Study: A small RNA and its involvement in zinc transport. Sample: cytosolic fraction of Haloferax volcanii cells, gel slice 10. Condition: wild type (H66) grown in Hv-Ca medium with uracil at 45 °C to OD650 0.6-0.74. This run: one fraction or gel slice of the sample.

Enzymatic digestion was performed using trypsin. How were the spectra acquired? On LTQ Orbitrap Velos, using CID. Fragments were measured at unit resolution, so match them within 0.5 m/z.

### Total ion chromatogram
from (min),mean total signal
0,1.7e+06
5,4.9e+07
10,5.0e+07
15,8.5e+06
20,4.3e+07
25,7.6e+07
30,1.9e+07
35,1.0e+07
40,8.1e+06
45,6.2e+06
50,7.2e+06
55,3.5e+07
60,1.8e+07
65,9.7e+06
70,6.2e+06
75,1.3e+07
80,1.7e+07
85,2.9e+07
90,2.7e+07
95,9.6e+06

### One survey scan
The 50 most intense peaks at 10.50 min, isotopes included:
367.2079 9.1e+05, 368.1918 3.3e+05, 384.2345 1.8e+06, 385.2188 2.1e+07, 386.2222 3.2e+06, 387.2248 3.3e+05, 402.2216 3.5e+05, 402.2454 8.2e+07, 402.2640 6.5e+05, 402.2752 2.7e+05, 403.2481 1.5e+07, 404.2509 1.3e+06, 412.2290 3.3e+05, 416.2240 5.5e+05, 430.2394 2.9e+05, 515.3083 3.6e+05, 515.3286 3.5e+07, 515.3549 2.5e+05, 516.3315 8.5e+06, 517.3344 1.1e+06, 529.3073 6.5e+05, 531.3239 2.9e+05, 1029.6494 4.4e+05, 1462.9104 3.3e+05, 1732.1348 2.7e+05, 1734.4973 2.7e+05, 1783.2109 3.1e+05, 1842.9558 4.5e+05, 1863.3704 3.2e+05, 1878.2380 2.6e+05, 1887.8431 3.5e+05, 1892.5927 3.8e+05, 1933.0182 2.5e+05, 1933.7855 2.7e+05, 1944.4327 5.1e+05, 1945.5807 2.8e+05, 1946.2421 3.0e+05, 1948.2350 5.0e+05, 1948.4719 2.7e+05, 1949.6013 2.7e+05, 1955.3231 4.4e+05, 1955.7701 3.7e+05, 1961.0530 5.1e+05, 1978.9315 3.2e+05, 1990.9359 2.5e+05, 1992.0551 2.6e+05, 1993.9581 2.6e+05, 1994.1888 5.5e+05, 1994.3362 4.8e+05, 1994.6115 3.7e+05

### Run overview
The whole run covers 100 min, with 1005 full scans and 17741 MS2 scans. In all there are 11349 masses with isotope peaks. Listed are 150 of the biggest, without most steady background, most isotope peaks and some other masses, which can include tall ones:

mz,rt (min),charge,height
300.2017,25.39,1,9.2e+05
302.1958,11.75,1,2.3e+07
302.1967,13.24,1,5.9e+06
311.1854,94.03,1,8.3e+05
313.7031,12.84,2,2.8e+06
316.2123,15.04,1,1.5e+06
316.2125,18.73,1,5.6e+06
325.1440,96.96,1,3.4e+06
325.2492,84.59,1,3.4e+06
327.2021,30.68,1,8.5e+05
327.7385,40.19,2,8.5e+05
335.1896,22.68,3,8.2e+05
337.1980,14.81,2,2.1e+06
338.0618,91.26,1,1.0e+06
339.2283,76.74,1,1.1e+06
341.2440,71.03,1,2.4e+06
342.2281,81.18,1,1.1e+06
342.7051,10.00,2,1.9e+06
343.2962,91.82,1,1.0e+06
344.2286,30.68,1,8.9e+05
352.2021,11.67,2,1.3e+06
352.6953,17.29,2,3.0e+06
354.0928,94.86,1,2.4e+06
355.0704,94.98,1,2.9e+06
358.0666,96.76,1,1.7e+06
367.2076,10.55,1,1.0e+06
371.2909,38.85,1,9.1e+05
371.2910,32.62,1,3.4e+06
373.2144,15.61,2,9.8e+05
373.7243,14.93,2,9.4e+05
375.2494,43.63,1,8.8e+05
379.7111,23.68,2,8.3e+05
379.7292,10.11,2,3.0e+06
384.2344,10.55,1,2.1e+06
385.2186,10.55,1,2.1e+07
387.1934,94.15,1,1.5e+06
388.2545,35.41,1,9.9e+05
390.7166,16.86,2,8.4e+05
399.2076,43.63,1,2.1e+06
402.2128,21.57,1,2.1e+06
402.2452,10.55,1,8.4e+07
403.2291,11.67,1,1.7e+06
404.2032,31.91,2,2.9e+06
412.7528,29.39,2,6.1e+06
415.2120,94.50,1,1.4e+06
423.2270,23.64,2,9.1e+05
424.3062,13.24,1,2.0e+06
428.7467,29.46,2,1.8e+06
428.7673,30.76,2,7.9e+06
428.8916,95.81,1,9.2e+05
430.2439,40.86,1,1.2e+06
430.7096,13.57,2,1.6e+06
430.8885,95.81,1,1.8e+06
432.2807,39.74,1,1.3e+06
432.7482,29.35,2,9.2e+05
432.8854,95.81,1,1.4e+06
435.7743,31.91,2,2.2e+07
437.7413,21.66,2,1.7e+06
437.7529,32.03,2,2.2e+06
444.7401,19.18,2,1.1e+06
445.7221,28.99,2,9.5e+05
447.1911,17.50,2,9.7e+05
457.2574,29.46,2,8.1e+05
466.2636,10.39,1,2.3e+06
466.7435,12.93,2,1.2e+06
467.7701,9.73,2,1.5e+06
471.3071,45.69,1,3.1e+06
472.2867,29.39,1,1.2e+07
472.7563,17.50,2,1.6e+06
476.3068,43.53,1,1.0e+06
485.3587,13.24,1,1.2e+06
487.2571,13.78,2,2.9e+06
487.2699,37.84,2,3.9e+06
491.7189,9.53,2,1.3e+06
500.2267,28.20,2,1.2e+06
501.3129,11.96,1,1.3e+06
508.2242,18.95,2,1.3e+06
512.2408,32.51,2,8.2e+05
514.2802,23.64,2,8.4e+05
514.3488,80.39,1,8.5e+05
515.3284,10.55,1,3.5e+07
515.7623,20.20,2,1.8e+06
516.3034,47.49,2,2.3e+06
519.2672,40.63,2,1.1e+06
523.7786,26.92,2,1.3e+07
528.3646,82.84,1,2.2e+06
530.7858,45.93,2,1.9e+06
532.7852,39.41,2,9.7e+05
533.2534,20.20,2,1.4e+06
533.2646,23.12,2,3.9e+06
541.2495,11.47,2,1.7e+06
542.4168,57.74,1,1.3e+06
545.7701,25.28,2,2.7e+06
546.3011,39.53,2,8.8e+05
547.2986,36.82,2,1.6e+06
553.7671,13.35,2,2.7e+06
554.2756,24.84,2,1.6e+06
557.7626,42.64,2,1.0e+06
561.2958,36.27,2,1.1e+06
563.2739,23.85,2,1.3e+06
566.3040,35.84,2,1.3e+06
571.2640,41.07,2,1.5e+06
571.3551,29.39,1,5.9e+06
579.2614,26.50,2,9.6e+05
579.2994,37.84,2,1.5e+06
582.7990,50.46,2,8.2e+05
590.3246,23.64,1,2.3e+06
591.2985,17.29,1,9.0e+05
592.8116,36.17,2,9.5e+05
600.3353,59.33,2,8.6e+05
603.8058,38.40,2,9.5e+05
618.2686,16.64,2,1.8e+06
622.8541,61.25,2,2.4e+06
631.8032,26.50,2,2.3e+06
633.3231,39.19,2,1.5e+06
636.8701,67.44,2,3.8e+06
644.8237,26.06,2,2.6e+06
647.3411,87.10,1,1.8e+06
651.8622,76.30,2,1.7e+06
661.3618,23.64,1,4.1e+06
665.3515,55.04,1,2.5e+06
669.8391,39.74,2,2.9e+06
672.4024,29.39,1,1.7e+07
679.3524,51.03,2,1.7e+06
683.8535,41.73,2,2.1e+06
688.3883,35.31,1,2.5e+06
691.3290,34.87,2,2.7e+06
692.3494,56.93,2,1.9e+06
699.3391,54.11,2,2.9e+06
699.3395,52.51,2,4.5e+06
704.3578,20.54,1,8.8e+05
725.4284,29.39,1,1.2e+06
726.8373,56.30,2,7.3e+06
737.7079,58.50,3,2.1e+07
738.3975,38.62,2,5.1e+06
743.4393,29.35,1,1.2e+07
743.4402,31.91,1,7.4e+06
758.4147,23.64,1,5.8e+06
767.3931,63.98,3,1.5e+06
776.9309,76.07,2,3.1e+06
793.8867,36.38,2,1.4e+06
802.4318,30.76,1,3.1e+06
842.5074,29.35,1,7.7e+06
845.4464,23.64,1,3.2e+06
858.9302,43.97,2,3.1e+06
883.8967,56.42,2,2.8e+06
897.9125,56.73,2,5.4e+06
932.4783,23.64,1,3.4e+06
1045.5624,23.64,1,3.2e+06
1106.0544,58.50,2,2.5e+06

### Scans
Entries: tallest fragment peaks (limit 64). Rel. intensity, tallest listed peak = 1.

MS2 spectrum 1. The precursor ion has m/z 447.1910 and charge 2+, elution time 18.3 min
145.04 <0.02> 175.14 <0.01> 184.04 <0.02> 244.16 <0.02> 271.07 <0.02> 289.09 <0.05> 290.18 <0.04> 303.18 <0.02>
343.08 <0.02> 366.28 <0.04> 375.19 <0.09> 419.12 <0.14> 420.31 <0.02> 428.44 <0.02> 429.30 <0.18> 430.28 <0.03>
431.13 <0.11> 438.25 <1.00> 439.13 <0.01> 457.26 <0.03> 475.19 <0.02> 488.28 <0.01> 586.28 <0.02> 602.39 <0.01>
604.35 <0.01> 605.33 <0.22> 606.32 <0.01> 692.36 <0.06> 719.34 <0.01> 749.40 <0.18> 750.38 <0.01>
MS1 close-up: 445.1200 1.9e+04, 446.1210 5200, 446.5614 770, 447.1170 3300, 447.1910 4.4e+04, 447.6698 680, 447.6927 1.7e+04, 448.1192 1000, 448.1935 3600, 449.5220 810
Shortlist:
* GSGSWEDR | 99%
Protein: Small ribosomal subunit protein uS5 (rps5, A0A8T5BXG0)
Labelled peaks:
y1+ 175.14
y2+ 290.18
y3+ 419.12
y4+ 605.33
y5+ 692.36
y6+ 749.40
y6++ 375.19
b4+ 289.09
b5+ 475.19
y6-H2O++ 366.28
b4-H2O+ 271.07
b5-H2O+ 457.26
b6-H2O+ 586.28
parent-H2O++ 438.25
y3+ isotope 420.31
y4+ isotope 606.32
y6+ isotope 750.38

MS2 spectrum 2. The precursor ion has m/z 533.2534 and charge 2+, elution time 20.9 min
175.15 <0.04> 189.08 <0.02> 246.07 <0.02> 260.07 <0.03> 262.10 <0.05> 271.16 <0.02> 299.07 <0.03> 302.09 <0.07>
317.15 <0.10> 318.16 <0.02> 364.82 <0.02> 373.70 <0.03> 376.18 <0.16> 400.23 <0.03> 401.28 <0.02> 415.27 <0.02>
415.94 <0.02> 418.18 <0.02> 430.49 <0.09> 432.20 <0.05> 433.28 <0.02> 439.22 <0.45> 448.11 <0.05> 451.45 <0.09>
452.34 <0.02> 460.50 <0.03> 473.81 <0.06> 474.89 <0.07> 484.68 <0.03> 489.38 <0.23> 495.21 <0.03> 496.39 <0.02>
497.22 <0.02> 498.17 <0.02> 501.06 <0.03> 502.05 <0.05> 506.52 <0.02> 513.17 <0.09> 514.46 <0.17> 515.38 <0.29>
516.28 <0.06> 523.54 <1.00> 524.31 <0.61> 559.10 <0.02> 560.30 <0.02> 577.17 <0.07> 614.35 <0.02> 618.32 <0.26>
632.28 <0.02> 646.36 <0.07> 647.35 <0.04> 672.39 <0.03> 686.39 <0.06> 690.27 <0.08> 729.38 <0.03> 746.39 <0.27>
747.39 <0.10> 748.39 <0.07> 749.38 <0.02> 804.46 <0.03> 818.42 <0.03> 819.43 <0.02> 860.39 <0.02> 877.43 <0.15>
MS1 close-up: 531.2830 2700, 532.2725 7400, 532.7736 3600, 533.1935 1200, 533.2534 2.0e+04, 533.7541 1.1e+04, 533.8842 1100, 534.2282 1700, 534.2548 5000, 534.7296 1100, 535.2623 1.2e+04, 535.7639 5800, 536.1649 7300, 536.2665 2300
Shortlist:
* STMQELNSR | 99%
Protein: Keratin, type I cytoskeletal 9 (KRT9, P35527, Homo sapiens) (or a close relative), a common contaminant
Labelled peaks:
y1+ 175.15
y2+ 262.10
y3+ 376.18
y4+ 489.38
y5+ 618.32
y6+ 746.39
y6++ 373.70
y7+ 877.43
y7++ 439.22
b2+ 189.08
b4+ 448.11
b5+ 577.17
b6+ 690.27
b7+ 804.46
y6-NH3+ 729.38
y7-NH3+ 860.39
b3-H2O+ 302.09
b6-H2O+ 672.39
y6+ isotope 747.39

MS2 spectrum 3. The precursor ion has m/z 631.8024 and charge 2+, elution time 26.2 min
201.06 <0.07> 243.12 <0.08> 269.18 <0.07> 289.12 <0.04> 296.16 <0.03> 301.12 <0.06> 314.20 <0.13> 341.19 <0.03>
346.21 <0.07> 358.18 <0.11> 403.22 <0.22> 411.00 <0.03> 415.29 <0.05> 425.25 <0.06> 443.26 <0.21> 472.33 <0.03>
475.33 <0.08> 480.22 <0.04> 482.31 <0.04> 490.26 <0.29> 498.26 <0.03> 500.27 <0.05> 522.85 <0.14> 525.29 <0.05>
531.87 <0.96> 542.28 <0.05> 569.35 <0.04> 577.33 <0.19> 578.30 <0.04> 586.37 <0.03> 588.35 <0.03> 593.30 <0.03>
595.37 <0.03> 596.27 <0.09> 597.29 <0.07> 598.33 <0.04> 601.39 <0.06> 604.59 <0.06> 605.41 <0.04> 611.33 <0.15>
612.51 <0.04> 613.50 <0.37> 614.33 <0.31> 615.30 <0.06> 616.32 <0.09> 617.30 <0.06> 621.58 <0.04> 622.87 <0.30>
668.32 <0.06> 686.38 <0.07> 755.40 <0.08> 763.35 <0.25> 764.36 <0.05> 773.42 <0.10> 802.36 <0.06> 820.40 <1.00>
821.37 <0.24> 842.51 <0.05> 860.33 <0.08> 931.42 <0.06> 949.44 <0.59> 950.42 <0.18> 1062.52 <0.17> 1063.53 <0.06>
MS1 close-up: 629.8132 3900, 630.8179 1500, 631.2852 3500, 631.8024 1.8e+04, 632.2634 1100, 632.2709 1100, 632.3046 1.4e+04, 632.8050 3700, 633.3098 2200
Shortlist:
* SLLEGEGSSGGGGR | 99%
Protein: Keratin, type I cytoskeletal 10 (KRT10, P13645, Homo sapiens) (or a close relative), a common contaminant
Labelled peaks:
y4+ 346.21
y5+ 403.22
y6+ 490.26
y7+ 577.33
y9+ 763.35
y10+ 820.40
y11+ 949.44
y11++ 475.33
y12+ 1062.52
y12++ 531.87
y13++ 588.35
b2+ 201.06
b3+ 314.20
b4+ 443.26
b5+ 500.27
b7+ 686.38
b8+ 773.42
b9+ 860.33
y8-H2O+ 616.32
y10-H2O+ 802.36
y11-H2O+ 931.42
y12-H2O++ 522.85
b3-H2O+ 296.16
b4-H2O+ 425.25
b5-H2O+ 482.31
b6-H2O+ 611.33
b7-H2O+ 668.32
b8-H2O+ 755.40
a4+ 415.29
a6+ 601.39
parent-H2O++ 622.87
y7+ isotope 578.30
b6-H2O+ isotope 612.51
y9+ isotope 764.36
y10+ isotope 821.37
y11+ isotope 950.42
y12+ isotope 1063.53

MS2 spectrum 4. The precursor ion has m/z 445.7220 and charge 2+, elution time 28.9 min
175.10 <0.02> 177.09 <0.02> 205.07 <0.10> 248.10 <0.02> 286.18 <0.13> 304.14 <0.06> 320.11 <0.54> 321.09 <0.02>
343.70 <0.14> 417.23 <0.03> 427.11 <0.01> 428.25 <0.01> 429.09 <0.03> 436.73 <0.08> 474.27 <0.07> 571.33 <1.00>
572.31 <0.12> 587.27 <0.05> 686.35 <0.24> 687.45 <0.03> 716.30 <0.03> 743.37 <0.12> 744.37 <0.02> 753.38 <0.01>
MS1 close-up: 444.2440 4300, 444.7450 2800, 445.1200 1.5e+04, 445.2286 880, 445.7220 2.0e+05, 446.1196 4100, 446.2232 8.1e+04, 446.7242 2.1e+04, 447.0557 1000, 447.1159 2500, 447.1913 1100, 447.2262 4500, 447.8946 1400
Shortlist:
* FGDPGIER | 99%
Protein: Cytochrome c oxidase subunit II (JK351_10205, A0A8T5CBH5)
Labelled peaks:
y1+ 175.10
y2+ 304.14
y5+ 571.33
y6+ 686.35
y6++ 343.70
y7+ 743.37
b2+ 205.07
b3+ 320.11
b6+ 587.27
b7+ 716.30
a2+ 177.09
y2-H2O+ or y5++ 286.18
parent-H2O++ 436.73
y5+ isotope 572.31
y6+ isotope 687.45
y7+ isotope 744.37

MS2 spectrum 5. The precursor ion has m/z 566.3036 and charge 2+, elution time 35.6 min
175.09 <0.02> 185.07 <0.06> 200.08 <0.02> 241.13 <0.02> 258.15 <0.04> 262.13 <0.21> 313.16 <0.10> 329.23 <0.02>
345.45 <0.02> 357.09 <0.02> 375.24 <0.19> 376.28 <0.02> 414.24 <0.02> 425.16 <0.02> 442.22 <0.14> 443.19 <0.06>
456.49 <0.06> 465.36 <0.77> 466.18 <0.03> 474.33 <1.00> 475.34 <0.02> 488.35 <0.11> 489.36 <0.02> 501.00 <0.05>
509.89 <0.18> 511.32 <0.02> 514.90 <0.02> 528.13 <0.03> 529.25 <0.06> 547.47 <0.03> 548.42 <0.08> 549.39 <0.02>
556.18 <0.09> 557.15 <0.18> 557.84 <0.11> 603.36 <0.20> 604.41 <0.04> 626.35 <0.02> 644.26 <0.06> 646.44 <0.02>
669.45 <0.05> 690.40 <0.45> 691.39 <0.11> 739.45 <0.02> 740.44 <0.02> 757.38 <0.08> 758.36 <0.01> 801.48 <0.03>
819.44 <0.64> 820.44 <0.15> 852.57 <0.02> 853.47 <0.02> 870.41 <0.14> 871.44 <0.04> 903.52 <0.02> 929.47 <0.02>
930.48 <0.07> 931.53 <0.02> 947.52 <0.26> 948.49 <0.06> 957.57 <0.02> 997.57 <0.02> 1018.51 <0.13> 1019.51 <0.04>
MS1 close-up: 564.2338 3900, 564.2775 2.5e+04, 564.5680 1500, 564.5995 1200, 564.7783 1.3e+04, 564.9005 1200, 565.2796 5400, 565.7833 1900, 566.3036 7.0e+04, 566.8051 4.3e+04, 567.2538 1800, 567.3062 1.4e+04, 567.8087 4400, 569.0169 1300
Shortlist:
* IAQESDLLSR | 99%
Protein: Small ribosomal subunit protein uS4 (rps4, A0A558G966)
Labelled peaks:
y1+ 175.09
y2+ 262.13
y3+ 375.24
y4+ 488.35
y5+ 603.36
y6+ 690.40
y7+ 819.44
y8+ 947.52
y8++ 474.33
y9+ 1018.51
y9++ 509.89
b2+ 185.07
b3+ 313.16
b4+ 442.22
b5+ 529.25
b6+ 644.26
b7+ 757.38
b8+ 870.41
y7-H2O+ 801.48
y8-NH3+ 930.48
y8-H2O++ 465.36
b4-NH3+ 425.16
b5-H2O+ 511.32
b7-H2O+ 739.45
a4+ 414.24
parent-H2O++ 557.15
y3+ isotope 376.28
b4+ isotope 443.19
y4+ isotope 489.36
y5+ isotope 604.41
y6+ isotope 691.39
b7+ isotope 758.36
y7+ isotope 820.44
b8+ isotope 871.44
y8-NH3+ isotope 931.53
y8+ isotope 948.49
y9+ isotope 1019.51

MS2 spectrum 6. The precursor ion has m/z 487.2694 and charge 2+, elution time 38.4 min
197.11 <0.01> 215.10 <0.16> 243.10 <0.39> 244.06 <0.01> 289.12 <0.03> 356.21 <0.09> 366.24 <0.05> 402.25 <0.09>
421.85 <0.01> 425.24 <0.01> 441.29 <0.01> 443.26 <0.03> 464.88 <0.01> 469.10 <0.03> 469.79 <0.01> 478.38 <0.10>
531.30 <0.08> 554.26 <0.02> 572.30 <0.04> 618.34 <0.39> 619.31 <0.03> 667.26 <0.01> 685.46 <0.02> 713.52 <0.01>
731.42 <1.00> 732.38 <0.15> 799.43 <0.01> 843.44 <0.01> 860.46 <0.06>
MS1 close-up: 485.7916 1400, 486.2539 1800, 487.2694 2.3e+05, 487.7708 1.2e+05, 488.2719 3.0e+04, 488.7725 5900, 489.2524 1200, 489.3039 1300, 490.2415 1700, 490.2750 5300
Shortlist:
* IEISELNR | 99%
Protein: Keratin, type II cytoskeletal 1 (KRT1, P04264, Homo sapiens) (or a close relative), a common contaminant
Labelled peaks:
y2+ 289.12
y3+ 402.25
y4+ 531.30
y5+ 618.34
y6+ 731.42
y6++ 366.24
y7+ 860.46
b2+ 243.10
b3+ 356.21
b4+ 443.26
b5+ 572.30
b6+ 685.46
b7+ 799.43
b4-H2O+ 425.24
b5-H2O+ 554.26
a2+ 215.10
parent-H2O++ 478.38
y5+ isotope 619.31
y6+ isotope 732.38

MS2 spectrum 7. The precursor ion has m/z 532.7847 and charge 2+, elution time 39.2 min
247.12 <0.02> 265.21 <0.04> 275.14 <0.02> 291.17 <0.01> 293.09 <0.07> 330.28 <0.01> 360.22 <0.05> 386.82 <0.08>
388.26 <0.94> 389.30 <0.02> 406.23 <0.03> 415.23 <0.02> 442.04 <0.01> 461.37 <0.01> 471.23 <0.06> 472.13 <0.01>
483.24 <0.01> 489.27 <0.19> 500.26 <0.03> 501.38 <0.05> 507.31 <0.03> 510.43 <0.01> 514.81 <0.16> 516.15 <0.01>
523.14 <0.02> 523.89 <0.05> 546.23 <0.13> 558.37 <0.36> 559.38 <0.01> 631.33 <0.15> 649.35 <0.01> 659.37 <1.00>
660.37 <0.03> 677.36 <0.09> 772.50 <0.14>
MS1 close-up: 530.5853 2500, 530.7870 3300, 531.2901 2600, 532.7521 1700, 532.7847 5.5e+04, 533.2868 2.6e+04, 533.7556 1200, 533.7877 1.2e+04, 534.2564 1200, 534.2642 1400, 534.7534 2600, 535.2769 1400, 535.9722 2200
Shortlist:
* EYITGIPGSK | 99%
Protein: Large ribosomal subunit protein uL16 (rpl10e, A0A558GA80)
Labelled peaks:
y3+ 291.17
y4+ 388.26
y5+ 501.38
y6+ 558.37
y7+ 659.37
y8+ 772.50
y8++ 386.82
b2+ 293.09
b3+ 406.23
b4+ 507.31
b6+ 677.36
b2-H2O+ 275.14
b4-H2O+ 489.27
b5-H2O+ 546.23
a2+ 265.21
parent-H2O++ 523.89
y4+ isotope 389.30
y6+ isotope 559.38

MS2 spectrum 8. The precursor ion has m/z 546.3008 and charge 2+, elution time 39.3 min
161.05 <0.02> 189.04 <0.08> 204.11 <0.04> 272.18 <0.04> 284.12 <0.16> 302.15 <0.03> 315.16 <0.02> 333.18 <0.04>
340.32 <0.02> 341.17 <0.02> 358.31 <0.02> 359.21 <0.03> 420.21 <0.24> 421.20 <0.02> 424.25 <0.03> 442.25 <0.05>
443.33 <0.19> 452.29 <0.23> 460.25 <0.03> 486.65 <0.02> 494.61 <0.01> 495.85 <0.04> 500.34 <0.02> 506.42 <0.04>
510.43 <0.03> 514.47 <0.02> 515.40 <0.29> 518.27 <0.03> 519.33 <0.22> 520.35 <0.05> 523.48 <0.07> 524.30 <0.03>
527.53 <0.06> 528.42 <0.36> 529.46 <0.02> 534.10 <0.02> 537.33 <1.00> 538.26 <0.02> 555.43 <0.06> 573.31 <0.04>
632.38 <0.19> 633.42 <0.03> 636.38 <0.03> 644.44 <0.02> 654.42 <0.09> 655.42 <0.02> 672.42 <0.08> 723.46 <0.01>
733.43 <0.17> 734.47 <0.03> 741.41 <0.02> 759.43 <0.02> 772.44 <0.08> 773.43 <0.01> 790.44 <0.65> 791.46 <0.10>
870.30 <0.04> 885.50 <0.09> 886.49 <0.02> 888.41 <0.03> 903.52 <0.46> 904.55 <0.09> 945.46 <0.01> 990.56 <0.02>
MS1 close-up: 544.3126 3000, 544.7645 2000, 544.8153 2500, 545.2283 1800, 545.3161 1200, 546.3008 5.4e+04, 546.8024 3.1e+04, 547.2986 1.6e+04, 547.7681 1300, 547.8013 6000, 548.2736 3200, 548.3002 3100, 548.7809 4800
Shortlist:
* TSLGTLVSEGK | 99%
Protein: DUF7847 domain-containing protein (G3A49_06510, A0A6C0UQQ0)
Labelled peaks:
y2+ 204.11
y3+ 333.18
y4+ 420.21
y5+ 519.33
y6+ 632.38
y7+ 733.43
y8+ 790.44
y9+ 903.52
y9++ 452.29
y10+ 990.56
y10++ 495.85
b2+ 189.04
b3+ 302.15
b4+ 359.21
b5+ 460.25
b6+ 573.31
b7+ 672.42
b8+ 759.43
b9+ 888.41
b10+ 945.46
y3-H2O+ 315.16
y8-H2O+ 772.44
y9-H2O+ 885.50
y9-H2O++ 443.33
b3-H2O+ 284.12
b4-H2O+ 341.17
b5-H2O+ 442.25
b6-H2O+ 555.43
b7-H2O+ 654.42
b8-H2O+ 741.41
a2+ 161.05
parent-H2O++ 537.33
y4+ isotope 421.20
y5+ isotope 520.35
y6+ isotope 633.42
y7+ isotope 734.47
y8+ isotope 791.46
y9+ isotope 904.55

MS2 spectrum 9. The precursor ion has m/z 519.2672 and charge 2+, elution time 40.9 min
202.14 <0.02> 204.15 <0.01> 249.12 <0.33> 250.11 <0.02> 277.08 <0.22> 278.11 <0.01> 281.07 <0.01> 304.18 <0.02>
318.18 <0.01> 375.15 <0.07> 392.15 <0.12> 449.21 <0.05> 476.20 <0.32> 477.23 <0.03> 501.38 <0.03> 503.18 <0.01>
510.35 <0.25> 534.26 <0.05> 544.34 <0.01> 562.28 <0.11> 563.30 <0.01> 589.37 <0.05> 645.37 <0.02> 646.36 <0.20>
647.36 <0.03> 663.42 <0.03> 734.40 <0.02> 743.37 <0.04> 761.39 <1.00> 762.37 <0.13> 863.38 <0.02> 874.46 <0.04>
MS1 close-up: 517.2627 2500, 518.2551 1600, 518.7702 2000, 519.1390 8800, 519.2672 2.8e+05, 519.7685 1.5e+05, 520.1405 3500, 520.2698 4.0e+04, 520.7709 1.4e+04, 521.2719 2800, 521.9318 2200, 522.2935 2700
Shortlist:
* YLDGLTAER | 99%
Protein: Keratin, type II cytoskeletal 2 epidermal (KRT2, P35908, Homo sapiens) (or a close relative), a common contaminant
Labelled peaks:
y2+ 304.18
y4+ 476.20
y5+ 589.37
y6+ 646.36
y7+ 761.39
y8+ 874.46
b2+ 277.08
b3+ 392.15
b4+ 449.21
b5+ 562.28
b6+ 663.42
b7+ 734.40
b8+ 863.38
y7-H2O+ 743.37
b6-H2O+ 645.37
a2+ 249.12
a5+ 534.26
parent-H2O++ 510.35
y4+ isotope 477.23
b5+ isotope 563.30
y6+ isotope 647.36
y7+ isotope 762.37

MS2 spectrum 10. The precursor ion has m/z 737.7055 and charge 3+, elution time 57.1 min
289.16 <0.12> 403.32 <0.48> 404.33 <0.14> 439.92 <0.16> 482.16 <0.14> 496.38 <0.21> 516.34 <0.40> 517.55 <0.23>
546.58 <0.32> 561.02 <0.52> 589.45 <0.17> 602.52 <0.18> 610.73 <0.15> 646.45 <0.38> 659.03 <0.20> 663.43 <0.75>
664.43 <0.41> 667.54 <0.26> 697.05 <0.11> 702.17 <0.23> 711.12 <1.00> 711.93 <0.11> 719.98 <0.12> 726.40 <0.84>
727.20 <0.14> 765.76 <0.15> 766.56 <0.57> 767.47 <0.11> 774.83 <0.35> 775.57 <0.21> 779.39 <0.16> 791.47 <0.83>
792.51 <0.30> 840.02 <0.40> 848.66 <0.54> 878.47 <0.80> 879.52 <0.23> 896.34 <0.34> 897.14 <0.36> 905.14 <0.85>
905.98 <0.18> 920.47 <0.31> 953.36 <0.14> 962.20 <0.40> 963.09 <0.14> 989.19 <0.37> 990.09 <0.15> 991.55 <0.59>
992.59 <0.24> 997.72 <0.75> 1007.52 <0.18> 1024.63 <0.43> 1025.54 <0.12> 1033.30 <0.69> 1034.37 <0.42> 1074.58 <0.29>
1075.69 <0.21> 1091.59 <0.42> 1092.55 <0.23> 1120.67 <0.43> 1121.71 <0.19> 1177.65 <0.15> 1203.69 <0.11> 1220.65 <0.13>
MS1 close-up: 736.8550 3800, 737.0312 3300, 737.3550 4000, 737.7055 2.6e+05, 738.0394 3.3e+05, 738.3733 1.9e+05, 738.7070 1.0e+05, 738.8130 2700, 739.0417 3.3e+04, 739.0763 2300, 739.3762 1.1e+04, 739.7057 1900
Shortlist:
* LGEHNIDVLEGNEQFINAAK | 99%
Protein: Trypsin (P00761, Sus scrofa), a common contaminant
Labelled peaks:
y3+ 289.16
y4+ 403.32
y5+ 516.34
y6+ 663.43
y7+ 791.47
y8+ 920.47
y10+ 1091.59
y10++ 546.58
y11+ 1220.65
y11++ 610.73
y12++ 667.54
b7+ 779.39
b8+ 878.47
b8++ 439.92
b9+ 991.55
b9++ 496.38
b10+ 1120.67
b10++ 561.02
b11+ 1177.65
b11++ 589.45
b12++ 646.45
b13++ 711.12
b15++ 848.66
b16++ 905.14
b17++ 962.20
b18++ 997.72
b19++ 1033.30
y10-NH3+ 1074.58
b14++ or y14++ 774.83
y4+ isotope 404.33
y7+ isotope 792.51
b8+ isotope 879.52
b9+ isotope 992.59
y10-NH3+ isotope 1075.69
y10+ isotope 1092.55
b10+ isotope 1121.71

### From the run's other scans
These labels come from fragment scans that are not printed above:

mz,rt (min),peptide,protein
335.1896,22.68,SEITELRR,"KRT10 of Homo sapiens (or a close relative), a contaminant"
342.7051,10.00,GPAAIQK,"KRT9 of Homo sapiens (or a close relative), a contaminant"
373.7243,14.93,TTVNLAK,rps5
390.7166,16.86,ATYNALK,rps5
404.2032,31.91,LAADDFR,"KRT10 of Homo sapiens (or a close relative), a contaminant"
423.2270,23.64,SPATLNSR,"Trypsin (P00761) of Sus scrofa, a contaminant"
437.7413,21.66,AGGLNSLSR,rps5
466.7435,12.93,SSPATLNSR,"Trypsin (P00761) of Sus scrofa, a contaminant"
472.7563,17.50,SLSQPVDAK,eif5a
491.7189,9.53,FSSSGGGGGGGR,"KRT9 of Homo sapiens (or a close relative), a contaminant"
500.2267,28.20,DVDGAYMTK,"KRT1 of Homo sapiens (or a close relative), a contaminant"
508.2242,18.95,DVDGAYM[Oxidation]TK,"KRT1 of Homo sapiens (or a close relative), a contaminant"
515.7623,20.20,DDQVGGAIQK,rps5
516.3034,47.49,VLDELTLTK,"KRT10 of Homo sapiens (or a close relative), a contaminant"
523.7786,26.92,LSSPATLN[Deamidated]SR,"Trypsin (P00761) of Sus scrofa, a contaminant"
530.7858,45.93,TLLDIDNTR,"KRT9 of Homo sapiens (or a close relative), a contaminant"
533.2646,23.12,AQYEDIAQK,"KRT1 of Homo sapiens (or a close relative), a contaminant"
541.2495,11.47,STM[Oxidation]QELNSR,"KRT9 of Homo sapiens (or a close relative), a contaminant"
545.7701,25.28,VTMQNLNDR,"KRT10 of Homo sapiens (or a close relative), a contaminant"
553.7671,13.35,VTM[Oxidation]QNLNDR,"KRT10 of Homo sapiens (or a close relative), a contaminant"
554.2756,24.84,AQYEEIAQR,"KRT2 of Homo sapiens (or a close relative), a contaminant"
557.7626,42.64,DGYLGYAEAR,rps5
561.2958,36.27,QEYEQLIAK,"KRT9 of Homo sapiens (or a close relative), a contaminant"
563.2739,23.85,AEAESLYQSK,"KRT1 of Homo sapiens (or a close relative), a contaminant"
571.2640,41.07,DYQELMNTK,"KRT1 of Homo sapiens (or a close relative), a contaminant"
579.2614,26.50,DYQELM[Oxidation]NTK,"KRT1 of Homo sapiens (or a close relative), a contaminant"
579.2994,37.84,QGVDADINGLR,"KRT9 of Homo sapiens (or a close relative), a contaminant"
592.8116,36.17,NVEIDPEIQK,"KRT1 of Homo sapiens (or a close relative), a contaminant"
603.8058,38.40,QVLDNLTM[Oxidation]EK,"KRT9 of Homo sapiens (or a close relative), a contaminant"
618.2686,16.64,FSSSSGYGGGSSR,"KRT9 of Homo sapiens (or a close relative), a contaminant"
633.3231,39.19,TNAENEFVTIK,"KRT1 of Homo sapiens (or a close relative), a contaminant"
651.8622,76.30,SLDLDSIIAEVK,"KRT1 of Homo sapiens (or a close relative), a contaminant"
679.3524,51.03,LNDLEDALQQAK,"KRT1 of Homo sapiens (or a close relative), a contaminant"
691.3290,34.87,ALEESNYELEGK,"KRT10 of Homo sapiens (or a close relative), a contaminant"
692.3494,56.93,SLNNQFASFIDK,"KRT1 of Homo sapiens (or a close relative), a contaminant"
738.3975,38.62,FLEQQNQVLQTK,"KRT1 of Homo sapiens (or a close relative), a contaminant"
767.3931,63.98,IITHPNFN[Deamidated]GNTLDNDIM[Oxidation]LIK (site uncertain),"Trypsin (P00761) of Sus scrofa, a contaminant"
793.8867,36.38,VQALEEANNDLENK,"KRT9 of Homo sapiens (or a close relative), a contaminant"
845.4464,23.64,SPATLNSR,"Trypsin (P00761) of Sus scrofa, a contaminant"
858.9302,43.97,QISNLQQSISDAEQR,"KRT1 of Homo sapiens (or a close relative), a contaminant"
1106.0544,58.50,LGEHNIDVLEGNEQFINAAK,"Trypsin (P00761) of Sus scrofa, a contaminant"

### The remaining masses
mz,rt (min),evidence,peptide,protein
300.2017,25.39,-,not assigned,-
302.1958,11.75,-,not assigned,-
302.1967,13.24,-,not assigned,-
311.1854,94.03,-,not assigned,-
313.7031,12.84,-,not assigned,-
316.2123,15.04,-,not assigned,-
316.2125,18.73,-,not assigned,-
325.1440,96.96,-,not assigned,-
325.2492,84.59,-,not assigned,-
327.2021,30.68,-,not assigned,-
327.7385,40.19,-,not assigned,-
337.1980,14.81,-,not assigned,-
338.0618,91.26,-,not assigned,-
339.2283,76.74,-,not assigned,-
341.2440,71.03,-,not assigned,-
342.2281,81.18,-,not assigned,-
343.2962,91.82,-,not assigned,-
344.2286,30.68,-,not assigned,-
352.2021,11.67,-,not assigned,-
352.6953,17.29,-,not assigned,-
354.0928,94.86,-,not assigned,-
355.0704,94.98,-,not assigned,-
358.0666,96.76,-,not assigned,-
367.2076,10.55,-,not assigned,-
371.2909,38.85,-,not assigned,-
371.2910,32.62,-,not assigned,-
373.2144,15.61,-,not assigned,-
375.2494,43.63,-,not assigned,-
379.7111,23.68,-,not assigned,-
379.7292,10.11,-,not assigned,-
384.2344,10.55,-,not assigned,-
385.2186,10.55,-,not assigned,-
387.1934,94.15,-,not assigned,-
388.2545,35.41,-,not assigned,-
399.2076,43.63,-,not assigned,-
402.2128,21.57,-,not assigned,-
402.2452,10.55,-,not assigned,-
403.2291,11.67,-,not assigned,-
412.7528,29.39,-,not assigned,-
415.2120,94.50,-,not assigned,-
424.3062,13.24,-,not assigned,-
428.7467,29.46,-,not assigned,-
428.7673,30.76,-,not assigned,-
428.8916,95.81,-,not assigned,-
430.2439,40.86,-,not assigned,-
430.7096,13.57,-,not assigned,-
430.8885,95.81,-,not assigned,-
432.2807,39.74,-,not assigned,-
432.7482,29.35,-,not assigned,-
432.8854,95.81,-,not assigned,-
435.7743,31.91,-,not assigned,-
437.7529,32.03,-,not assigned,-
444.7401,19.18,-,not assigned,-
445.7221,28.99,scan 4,FGDPGIER,Cytochrome c oxidase subunit II (A0A8T5CBH5)
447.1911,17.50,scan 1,GSGSWEDR,rps5
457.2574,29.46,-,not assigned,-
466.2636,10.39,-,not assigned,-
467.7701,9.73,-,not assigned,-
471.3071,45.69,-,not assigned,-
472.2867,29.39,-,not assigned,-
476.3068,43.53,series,"probably an ethoxylated polymer, in a series with steps of C2H4O",-
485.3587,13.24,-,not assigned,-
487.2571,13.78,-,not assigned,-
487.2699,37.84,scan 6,IEISELNR,"KRT1 of Homo sapiens (or a close relative), a contaminant"
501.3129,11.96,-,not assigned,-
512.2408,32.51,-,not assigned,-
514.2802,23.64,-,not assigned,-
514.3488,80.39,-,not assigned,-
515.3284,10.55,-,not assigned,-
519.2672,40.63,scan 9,YLDGLTAER,"KRT2 of Homo sapiens (or a close relative), a contaminant"
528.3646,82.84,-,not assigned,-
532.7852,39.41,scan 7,EYITGIPGSK,rpl10e
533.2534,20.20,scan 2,STMQELNSR,"KRT9 of Homo sapiens (or a close relative), a contaminant"
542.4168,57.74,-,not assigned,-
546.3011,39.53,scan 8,TSLGTLVSEGK,DUF7847 domain-containing protein (A0A6C0UQQ0)
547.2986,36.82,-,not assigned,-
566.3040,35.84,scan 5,IAQESDLLSR,rps4
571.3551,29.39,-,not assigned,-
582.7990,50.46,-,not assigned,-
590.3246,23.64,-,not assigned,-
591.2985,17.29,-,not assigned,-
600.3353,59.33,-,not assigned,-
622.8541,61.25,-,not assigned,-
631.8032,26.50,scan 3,SLLEGEGSSGGGGR,"KRT10 of Homo sapiens (or a close relative), a contaminant"
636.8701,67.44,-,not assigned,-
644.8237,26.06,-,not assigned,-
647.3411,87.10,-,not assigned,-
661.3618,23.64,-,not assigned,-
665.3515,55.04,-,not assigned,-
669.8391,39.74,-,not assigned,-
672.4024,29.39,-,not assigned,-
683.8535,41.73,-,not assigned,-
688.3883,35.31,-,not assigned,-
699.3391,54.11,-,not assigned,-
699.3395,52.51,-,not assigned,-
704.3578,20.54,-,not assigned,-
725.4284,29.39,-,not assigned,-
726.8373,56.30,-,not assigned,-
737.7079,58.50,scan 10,LGEHNIDVLEGNEQFINAAK,"Trypsin (P00761) of Sus scrofa, a contaminant"
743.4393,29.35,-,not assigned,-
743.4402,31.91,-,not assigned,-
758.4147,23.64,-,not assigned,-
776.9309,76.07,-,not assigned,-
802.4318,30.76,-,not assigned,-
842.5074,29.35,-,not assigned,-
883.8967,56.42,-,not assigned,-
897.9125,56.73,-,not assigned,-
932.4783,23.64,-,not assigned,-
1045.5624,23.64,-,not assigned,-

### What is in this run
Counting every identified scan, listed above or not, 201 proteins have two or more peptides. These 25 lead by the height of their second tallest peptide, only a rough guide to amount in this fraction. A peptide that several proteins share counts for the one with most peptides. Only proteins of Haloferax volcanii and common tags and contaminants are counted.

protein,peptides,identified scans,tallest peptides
"Trypsin (P00761, Sus scrofa), a common contaminant",30,690,1.1e+08 9.5e+07 2.1e+07
"Keratin, type II cytoskeletal 1 (KRT1, P04264, Homo sapiens), a common contaminant",61,632,9.3e+06 5.1e+06 3.9e+06
"Keratin, type I cytoskeletal 10 (KRT10, P13645, Homo sapiens), a common contaminant",48,425,3.6e+06 2.9e+06 2.7e+06
"Keratin, type I cytoskeletal 9 (KRT9, P35527, Homo sapiens), a common contaminant",44,379,1.9e+06 1.9e+06 1.8e+06
"Small ribosomal subunit protein uS5 (rps5, A0A8T5BXG0)",13,51,1.8e+06 1.7e+06 1.2e+06
"Keratin, type II cytoskeletal 2 epidermal (KRT2, P35908, Homo sapiens), a common contaminant",41,254,1.6e+06 1.6e+06 1.1e+06
"Large ribosomal subunit protein uL16 (rpl10e, A0A558GA80)",10,76,9.7e+05 7.6e+05 4.7e+05
"DUF7847 domain-containing protein (G3A49_06510, A0A6C0UQQ0)",3,11,8.8e+05 6.4e+05 9.2e+04
"Small ribosomal subunit protein uS4 (rps4, A0A558G966)",10,57,1.3e+06 4.0e+05 3.8e+05
"Keratin, type I cytoskeletal 16 (KRT16, P08779, Homo sapiens), a common contaminant",21,81,3.4e+05 3.1e+05 1.3e+05
"Small ribosomal subunit protein eS8 (rps8e, A0A558GDU6)",4,15,3.6e+05 3.0e+05 1.4e+05
"Cytochrome bc complex cytochrome b subunit (FQA18_17560, A0A558G192)",10,41,4.5e+05 2.9e+05 2.3e+05
"Keratin, type II cytoskeletal 5 (KRT5, P13647, Homo sapiens), a common contaminant",24,64,5.7e+05 2.8e+05 2.6e+05
"Cytochrome c oxidase subunit II (JK351_10205, A0A8T5CBH5)",3,19,9.5e+05 2.8e+05 4.3e+04
"2Fe-2S iron-sulfur cluster binding domain-containing protein (FQA18_11790, A0A6C0UUF3)",4,43,6.2e+05 2.4e+05 1.7e+05
"Translation initiation factor 5A (eif5a, A0A8T5CTH5)",4,16,1.6e+06 2.3e+05 1.8e+05
"Large ribosomal subunit protein eL15 (rpl15e, A0A558GDC4)",4,13,5.1e+05 2.1e+05 5.9e+04
"Large ribosomal subunit protein uL2 (rpl2, A0A558GB24)",11,51,6.0e+05 1.8e+05 1.6e+05
"Large ribosomal subunit protein uL15 (rpl15, A0A6C0UYD0)",6,33,2.0e+05 1.7e+05 6.0e+04
"Archaemetzincin (amzA, A0A384K825)",4,19,8.2e+05 1.6e+05 5.4e+04
"Uncharacterized protein (JK351_12810, A0A8T5D127)",6,20,1.8e+05 1.4e+05 8.4e+04
"Translation initiation factor IF-2 subunit beta (JK351_08195, A0A8T5CAQ3)",9,19,1.7e+05 1.3e+05 5.0e+04
"Large ribosomal subunit protein uL24 (rpl24, A0A558GB52)",6,13,2.3e+05 1.2e+05 1.0e+05
"Acyl-CoA thioesterase (JK351_09265, A0A8T5D032)",4,18,3.5e+05 1.1e+05 4.6e+04
"Cell surface glycoprotein (csg, P25062)",4,142,1.2e+05 9.9e+04 2.6e+04